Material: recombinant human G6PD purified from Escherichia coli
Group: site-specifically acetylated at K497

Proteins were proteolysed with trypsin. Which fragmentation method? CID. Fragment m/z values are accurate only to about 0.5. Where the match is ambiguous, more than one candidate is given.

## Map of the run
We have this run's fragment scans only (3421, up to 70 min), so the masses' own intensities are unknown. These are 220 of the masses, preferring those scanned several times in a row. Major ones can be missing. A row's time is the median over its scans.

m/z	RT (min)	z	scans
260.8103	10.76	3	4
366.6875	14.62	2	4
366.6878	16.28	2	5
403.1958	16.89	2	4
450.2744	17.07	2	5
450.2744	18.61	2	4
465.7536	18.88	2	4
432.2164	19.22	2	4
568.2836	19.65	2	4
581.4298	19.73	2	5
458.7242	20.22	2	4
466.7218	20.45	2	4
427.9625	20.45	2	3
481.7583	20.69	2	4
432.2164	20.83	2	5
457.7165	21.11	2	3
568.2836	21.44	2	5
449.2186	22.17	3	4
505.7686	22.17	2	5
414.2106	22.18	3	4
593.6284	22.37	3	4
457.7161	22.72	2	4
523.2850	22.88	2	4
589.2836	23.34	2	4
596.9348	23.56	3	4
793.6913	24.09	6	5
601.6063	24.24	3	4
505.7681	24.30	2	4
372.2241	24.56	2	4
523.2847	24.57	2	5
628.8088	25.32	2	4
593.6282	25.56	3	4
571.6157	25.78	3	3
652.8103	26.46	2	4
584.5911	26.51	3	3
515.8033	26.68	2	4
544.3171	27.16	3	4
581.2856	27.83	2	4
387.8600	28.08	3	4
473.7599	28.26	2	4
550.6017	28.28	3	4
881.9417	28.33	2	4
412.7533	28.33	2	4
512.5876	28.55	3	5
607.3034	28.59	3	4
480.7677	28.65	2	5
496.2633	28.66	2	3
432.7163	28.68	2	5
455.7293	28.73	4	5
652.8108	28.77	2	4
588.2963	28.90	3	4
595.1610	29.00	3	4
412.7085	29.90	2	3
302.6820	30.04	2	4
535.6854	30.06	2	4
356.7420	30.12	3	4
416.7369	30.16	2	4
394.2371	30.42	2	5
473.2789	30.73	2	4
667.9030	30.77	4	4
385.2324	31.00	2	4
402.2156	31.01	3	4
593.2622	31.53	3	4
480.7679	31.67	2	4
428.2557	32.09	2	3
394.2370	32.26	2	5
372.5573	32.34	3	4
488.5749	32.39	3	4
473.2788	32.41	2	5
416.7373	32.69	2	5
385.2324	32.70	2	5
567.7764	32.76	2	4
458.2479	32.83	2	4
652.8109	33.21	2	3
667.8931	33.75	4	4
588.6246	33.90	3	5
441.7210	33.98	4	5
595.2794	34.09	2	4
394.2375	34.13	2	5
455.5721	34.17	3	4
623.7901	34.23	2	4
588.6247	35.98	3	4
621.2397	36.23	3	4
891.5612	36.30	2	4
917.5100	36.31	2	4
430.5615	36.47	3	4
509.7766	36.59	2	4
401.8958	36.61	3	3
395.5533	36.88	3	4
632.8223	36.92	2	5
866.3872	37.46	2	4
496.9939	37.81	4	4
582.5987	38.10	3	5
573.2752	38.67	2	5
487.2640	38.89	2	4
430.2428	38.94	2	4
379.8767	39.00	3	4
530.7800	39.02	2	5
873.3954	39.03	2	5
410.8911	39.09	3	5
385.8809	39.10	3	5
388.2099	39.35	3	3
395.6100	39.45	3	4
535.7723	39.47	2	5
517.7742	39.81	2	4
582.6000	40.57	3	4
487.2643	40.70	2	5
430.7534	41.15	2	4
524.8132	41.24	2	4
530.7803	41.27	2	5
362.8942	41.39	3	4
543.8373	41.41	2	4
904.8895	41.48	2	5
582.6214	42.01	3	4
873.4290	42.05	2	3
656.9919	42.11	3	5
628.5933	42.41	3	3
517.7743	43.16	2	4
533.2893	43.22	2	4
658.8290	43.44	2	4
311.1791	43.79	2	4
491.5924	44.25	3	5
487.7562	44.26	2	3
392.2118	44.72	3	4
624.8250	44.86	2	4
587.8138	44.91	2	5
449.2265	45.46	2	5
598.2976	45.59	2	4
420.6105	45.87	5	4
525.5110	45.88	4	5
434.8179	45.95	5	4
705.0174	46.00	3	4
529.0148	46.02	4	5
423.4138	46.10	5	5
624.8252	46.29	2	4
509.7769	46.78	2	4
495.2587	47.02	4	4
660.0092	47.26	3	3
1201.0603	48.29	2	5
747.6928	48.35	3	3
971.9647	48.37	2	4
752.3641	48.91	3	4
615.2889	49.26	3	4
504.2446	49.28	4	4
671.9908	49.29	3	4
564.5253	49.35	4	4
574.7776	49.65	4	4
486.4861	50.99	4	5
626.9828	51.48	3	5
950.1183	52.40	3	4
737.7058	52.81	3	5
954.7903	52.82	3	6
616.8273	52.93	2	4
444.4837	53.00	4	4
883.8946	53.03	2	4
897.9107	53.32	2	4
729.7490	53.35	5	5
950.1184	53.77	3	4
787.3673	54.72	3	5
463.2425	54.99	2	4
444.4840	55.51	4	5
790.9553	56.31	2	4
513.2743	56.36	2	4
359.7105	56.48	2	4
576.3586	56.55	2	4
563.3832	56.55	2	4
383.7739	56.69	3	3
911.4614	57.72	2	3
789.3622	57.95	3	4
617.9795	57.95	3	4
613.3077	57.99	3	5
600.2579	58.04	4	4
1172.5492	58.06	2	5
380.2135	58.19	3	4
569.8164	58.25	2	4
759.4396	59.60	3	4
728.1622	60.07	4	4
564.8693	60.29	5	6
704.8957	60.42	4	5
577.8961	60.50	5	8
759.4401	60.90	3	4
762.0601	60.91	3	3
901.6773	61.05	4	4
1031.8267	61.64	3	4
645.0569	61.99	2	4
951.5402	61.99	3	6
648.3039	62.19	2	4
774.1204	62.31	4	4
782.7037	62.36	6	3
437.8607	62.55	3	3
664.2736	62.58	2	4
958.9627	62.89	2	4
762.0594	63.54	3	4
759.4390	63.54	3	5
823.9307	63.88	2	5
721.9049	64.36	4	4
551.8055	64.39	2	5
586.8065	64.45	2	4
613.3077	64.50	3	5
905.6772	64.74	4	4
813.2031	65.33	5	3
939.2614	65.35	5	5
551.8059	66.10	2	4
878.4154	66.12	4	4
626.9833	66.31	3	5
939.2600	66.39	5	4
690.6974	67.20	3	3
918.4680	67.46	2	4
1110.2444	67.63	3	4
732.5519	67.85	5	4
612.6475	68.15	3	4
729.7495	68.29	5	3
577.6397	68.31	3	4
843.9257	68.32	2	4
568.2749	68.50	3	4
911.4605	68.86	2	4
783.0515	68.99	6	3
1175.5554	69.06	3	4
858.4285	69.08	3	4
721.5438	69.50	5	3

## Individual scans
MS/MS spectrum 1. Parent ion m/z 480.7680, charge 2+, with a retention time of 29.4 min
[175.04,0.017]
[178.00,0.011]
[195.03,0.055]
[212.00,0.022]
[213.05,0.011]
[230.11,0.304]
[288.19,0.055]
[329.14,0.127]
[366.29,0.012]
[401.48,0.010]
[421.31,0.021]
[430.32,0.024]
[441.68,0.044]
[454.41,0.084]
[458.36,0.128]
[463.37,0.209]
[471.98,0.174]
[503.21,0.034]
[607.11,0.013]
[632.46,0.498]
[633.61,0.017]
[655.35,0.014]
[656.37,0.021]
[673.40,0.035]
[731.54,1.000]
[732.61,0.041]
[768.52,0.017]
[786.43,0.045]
Putative IDs:
- TQC[Carbamidomethyl]LLGLR, 0.95
Explained peaks:
* 212.00 = b2-H2O
* 230.11 = b2
* 288.19 = y2
* 430.32 = y7(2+)
* 458.36 = y4
* 471.98 = precursor-H2O(2+)
* 503.21 = b4
* 655.35 = b6-H2O
* 656.37 = b6-NH3
* 673.40 = b6
* 731.54 = y6
* 732.61 = y6 M+1
* 786.43 = b7

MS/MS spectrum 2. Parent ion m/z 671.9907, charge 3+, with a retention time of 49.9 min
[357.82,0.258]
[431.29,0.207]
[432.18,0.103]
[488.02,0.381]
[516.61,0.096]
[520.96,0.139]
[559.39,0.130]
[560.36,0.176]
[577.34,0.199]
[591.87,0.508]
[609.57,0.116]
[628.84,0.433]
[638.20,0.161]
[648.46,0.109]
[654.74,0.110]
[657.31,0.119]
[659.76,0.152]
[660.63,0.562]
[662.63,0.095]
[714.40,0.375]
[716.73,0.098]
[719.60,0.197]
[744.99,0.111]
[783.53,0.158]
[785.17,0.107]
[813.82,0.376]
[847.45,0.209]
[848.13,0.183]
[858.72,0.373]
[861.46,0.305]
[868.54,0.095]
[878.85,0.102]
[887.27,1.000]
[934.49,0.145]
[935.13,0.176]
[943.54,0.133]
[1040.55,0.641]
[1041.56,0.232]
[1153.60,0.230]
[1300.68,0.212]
Putative IDs:
- EAGGGGVGGPGAKSAAQAAAQTNS, 0.80
- another sequence or form, 0.20
Explained peaks:
* 577.34 = b15(2+)
* 638.20 = y14(2+)
* 783.53 = b20(2+)
* 847.45 = b21(2+)
* 861.46 = y9
* 878.85 = y21(2+)
* 1153.60 = b15

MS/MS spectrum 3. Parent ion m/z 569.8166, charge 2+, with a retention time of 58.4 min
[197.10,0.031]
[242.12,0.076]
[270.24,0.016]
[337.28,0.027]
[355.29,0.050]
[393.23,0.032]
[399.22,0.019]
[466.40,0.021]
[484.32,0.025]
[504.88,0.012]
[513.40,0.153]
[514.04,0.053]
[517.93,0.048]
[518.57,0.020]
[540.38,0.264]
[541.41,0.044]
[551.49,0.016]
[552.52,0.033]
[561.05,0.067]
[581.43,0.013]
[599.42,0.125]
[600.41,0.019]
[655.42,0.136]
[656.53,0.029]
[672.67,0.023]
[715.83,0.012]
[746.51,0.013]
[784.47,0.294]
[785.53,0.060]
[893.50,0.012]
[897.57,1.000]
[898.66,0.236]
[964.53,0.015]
Putative IDs:
- LKLEDFFAR, 0.99
Explained peaks:
* 242.12 = b2
* 337.28 = b3-H2O
* 355.29 = b3
* 393.23 = y3
* 466.40 = b4-H2O
* 484.32 = b4
* 513.40 = y8(2+)
* 540.38 = y4
* 541.41 = y4 M+1
* 561.05 = precursor-H2O(2+)
* 581.43 = b5-H2O
* 599.42 = b5
* 600.41 = b5 M+1
* 655.42 = y5
* 656.53 = y5 M+1
* 746.51 = b6
* 784.47 = y6
* 785.53 = y6 M+1
* 893.50 = b7
* 897.57 = y7
* 898.66 = y7 M+1

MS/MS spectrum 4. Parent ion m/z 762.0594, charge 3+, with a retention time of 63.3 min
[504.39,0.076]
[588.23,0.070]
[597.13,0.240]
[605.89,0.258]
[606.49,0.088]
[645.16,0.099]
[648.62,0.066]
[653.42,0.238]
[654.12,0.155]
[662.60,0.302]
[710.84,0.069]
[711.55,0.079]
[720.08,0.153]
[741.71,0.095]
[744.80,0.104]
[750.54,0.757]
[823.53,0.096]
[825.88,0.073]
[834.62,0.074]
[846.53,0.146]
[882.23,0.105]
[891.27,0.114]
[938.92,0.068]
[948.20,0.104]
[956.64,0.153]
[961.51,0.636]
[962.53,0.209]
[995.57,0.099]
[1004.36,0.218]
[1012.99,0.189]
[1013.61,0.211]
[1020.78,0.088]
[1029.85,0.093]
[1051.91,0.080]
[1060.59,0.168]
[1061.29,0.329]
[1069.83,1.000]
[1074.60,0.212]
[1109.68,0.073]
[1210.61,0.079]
Putative IDs:
- IITHPNFN[Deamidated]GNTLDNDIMLIK, 0.85
- another sequence or form, 0.15
Explained peaks:
* 504.39 = y4
* 588.23 = y10(2+)
* 605.89 = b11(2+)
* 653.42 = b12-H2O(2+) or y17(3+)
* 662.60 = b12(2+)
* 710.84 = b13-H2O(2+)
* 720.08 = b13(2+)
* 823.53 = b7
* 834.62 = b15(2+)
* 846.53 = y7
* 891.27 = b16(2+)
* 956.64 = b17(2+)
* 961.51 = y8
* 962.53 = y8 M+1
* 995.57 = b9
* 1012.99 = b18(2+)
* 1020.78 = y18-H2O(2+)
* 1029.85 = y18(2+)
* 1060.59 = b19-H2O(2+)
* 1069.83 = b19(2+)
* 1074.60 = y9
* 1109.68 = b10
* 1210.61 = b11

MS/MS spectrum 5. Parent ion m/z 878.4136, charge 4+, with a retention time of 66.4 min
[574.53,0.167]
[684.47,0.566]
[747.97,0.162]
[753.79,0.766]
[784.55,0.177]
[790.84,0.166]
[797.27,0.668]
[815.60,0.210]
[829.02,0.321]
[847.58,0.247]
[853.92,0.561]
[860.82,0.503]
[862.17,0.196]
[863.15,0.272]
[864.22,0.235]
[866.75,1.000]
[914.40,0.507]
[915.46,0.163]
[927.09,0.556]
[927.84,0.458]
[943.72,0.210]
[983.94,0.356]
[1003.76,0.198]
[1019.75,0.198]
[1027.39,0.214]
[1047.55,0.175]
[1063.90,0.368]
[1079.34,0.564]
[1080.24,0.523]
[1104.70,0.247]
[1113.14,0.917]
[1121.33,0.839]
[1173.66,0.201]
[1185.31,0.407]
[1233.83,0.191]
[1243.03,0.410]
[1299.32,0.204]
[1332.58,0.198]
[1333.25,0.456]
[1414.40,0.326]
Putative IDs:
- AEGSDVANAVLDGADC[Carbamidomethyl]IM[Oxidation]LSGETAKGDYPLEAVR, 0.90
Explained peaks:
* 574.53 = y10(2+)
* 684.47 = y6
* 747.97 = y20(3+)
* 790.84 = y22(3+)
* 797.27 = b9-H2O or y15(2+)
* 815.60 = b9
* 829.02 = y23(3+)
* 847.58 = y7
* 866.75 = y24(3+)
* 914.40 = b10
* 915.46 = b10 M+1
* 927.09 = y17(2+)
* 983.94 = y18(2+)
* 1003.76 = b20(2+)
* 1019.75 = y9
* 1027.39 = b11
* 1063.90 = y19(2+)
* 1121.33 = y20(2+)
* 1173.66 = b24-H2O(2+)
* 1185.31 = y22(2+)
* 1233.83 = y23-H2O(2+)
* 1243.03 = y23(2+)
* 1299.32 = y24(2+)
* 1332.58 = b27(2+)
* 1414.40 = b28(2+)

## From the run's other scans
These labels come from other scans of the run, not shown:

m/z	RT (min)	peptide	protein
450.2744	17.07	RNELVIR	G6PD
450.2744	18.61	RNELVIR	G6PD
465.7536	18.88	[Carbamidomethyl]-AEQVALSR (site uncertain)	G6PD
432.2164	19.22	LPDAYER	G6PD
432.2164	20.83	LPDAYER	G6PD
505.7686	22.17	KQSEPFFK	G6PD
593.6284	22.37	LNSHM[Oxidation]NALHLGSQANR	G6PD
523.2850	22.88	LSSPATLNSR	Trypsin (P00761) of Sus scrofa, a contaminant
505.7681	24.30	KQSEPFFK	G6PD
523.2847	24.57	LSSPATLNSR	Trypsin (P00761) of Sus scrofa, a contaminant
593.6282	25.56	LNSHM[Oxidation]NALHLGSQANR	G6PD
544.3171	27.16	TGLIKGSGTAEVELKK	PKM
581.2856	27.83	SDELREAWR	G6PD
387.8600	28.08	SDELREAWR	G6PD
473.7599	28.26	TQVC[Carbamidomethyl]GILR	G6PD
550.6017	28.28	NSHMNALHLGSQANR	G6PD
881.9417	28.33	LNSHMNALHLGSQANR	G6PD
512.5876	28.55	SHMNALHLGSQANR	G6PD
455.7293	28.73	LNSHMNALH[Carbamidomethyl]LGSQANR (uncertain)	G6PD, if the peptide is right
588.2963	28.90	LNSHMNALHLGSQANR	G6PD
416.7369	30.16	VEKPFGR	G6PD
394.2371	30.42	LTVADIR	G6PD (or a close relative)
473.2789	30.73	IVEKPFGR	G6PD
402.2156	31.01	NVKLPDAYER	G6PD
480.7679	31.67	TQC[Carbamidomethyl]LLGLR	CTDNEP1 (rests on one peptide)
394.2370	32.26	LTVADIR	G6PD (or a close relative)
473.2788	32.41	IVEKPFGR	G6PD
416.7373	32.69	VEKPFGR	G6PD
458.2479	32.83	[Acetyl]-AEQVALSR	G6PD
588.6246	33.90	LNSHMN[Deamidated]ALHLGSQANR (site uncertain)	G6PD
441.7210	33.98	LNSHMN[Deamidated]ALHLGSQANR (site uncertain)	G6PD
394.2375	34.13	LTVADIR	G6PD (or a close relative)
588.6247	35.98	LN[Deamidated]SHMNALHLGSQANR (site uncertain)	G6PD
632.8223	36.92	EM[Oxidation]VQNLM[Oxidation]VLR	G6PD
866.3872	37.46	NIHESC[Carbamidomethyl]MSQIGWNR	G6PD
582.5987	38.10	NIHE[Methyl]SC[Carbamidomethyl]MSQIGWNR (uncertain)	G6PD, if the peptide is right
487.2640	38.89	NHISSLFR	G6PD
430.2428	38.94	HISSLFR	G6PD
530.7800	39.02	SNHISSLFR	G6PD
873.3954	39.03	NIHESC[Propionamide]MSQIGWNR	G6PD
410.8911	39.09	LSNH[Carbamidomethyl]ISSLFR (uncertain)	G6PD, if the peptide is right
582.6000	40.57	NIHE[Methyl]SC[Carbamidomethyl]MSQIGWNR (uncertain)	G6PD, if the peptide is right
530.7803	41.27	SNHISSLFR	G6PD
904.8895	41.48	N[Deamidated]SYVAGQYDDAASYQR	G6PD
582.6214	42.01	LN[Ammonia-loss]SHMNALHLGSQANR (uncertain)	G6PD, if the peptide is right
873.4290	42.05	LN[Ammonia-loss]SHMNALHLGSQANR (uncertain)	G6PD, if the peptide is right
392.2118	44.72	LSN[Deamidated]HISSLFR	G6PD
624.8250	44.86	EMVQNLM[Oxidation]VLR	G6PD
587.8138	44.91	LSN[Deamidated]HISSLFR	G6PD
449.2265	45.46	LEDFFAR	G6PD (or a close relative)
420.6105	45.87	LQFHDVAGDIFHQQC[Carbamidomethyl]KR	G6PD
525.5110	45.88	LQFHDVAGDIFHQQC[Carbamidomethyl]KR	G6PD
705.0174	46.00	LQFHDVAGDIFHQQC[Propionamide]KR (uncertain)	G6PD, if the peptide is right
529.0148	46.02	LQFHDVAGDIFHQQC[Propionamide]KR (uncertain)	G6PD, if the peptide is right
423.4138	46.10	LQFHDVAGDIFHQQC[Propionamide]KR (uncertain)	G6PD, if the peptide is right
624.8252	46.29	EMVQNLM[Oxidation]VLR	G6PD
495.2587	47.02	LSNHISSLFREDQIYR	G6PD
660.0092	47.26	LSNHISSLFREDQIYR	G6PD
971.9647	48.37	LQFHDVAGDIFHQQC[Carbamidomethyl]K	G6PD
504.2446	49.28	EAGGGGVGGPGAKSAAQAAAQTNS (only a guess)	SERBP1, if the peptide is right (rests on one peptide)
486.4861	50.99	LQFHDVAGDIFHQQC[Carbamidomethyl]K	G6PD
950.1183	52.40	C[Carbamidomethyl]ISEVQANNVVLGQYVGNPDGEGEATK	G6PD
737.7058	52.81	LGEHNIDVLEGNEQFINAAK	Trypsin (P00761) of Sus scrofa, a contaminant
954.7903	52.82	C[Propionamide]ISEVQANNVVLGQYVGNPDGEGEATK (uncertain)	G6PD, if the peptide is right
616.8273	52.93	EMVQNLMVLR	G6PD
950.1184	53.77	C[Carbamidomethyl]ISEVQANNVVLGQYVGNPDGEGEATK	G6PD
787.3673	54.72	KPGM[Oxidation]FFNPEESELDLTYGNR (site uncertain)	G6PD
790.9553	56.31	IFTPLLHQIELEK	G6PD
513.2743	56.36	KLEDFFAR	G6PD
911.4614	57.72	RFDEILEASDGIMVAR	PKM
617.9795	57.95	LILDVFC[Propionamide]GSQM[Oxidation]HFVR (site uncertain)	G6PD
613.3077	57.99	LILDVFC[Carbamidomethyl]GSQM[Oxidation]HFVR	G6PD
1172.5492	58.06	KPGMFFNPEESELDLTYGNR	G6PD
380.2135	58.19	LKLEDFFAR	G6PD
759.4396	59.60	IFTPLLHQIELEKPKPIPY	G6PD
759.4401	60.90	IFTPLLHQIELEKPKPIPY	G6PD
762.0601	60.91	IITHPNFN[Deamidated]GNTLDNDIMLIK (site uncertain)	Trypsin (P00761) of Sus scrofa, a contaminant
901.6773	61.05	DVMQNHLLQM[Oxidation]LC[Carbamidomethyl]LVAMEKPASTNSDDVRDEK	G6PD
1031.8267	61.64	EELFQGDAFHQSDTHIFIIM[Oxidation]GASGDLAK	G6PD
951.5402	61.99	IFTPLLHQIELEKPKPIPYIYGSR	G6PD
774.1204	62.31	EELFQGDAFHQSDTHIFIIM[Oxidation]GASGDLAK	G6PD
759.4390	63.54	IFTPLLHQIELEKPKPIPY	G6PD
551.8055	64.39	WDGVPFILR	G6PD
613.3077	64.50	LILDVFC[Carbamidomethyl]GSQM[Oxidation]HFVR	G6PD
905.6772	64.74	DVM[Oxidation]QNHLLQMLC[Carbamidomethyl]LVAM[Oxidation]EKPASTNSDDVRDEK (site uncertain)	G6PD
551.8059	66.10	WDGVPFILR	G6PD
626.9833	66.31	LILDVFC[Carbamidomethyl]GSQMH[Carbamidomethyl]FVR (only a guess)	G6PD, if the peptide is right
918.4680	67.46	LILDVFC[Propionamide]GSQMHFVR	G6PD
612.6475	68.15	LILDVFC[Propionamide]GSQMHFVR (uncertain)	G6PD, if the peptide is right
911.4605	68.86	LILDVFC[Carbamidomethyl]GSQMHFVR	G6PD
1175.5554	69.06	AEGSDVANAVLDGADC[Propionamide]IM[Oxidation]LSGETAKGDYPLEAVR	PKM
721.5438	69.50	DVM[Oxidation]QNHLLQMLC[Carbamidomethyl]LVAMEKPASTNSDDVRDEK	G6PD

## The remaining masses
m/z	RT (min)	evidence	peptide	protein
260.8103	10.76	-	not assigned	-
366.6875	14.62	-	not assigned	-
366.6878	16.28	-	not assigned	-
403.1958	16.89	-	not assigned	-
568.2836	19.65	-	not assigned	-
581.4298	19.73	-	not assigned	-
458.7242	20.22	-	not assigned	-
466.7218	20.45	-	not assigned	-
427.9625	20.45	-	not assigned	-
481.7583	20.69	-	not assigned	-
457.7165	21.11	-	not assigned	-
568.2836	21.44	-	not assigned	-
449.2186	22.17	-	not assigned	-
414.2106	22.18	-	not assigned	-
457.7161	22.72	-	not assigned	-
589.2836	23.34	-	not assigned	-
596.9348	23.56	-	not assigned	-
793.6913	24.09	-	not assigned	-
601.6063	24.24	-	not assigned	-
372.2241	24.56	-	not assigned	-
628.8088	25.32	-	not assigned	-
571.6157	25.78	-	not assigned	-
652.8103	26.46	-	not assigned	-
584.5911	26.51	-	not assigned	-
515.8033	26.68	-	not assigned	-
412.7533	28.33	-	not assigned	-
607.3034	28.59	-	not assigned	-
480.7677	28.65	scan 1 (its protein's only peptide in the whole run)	TQC[Carbamidomethyl]LLGLR	CTDNEP1 (rests on one peptide)
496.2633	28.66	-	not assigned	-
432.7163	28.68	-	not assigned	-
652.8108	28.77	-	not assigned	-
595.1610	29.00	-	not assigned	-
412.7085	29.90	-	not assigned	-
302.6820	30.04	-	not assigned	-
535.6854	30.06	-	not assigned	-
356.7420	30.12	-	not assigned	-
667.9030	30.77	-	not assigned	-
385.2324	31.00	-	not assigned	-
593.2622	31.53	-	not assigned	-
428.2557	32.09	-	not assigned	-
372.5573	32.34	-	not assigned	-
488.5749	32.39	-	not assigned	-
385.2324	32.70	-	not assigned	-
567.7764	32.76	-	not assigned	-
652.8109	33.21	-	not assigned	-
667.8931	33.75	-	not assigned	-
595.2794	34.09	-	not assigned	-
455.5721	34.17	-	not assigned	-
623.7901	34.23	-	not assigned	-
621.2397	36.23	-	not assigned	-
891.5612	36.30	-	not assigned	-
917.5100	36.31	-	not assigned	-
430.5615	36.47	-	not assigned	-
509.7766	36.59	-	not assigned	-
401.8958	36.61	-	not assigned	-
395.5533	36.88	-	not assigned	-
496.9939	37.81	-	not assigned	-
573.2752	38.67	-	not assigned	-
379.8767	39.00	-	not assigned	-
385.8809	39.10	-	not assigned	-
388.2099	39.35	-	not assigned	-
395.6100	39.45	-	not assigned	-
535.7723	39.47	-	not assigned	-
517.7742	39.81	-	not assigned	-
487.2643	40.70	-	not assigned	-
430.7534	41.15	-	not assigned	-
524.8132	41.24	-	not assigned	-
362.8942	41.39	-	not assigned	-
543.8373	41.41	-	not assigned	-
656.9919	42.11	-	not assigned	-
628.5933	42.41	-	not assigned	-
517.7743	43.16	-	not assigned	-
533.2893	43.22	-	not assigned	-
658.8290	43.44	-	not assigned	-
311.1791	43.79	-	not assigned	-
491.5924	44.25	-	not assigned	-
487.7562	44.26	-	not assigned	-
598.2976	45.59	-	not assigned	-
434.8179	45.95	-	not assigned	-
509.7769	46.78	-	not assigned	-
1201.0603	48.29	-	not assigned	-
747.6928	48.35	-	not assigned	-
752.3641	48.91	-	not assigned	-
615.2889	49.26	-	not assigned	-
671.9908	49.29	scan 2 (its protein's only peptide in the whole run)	EAGGGGVGGPGAKSAAQAAAQTNS (uncertain)	SERBP1, if the peptide is right (rests on one peptide)
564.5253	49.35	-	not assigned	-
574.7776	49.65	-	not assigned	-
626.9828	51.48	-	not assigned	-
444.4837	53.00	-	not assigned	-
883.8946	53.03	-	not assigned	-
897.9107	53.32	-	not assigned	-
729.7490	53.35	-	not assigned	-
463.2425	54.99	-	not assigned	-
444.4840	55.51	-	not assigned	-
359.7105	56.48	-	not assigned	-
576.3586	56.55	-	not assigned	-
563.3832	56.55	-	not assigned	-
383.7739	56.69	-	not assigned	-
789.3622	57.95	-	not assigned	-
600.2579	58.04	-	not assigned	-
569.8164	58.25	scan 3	LKLEDFFAR	G6PD
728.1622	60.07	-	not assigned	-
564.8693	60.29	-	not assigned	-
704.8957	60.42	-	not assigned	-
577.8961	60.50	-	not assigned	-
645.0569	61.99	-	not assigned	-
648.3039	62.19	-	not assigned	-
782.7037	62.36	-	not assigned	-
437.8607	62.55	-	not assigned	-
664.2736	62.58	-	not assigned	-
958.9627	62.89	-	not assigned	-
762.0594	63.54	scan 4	IITHPNFN[Deamidated]GNTLDNDIMLIK	Trypsin (P00761) of Sus scrofa, a contaminant
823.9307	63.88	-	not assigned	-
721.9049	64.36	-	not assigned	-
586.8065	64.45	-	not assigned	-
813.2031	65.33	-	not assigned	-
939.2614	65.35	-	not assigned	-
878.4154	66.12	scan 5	AEGSDVANAVLDGADC[Carbamidomethyl]IM[Oxidation]LSGETAKGDYPLEAVR	PKM
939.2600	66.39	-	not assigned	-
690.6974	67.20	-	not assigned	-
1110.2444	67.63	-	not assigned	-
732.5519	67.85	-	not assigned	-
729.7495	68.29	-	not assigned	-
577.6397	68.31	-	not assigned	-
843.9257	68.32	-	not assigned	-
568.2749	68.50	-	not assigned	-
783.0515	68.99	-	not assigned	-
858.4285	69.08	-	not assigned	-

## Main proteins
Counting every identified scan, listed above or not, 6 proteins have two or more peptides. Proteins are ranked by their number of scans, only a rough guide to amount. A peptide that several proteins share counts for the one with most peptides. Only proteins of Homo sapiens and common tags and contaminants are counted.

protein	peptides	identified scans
Glucose-6-phosphate 1-dehydrogenase (G6PD, P11413)	86	1210
Pyruvate kinase PKM (PKM, P14618)	15	164
Trypsin (P00761, Sus scrofa), a common contaminant	4	35
Keratin, type I cytoskeletal 10 (KRT10, P13645), a common contaminant	5	9
Keratin, type I cytoskeletal 9 (KRT9, P35527), a common contaminant	4	7
Keratin, type II cytoskeletal 1 (KRT1, P04264), a common contaminant	4	7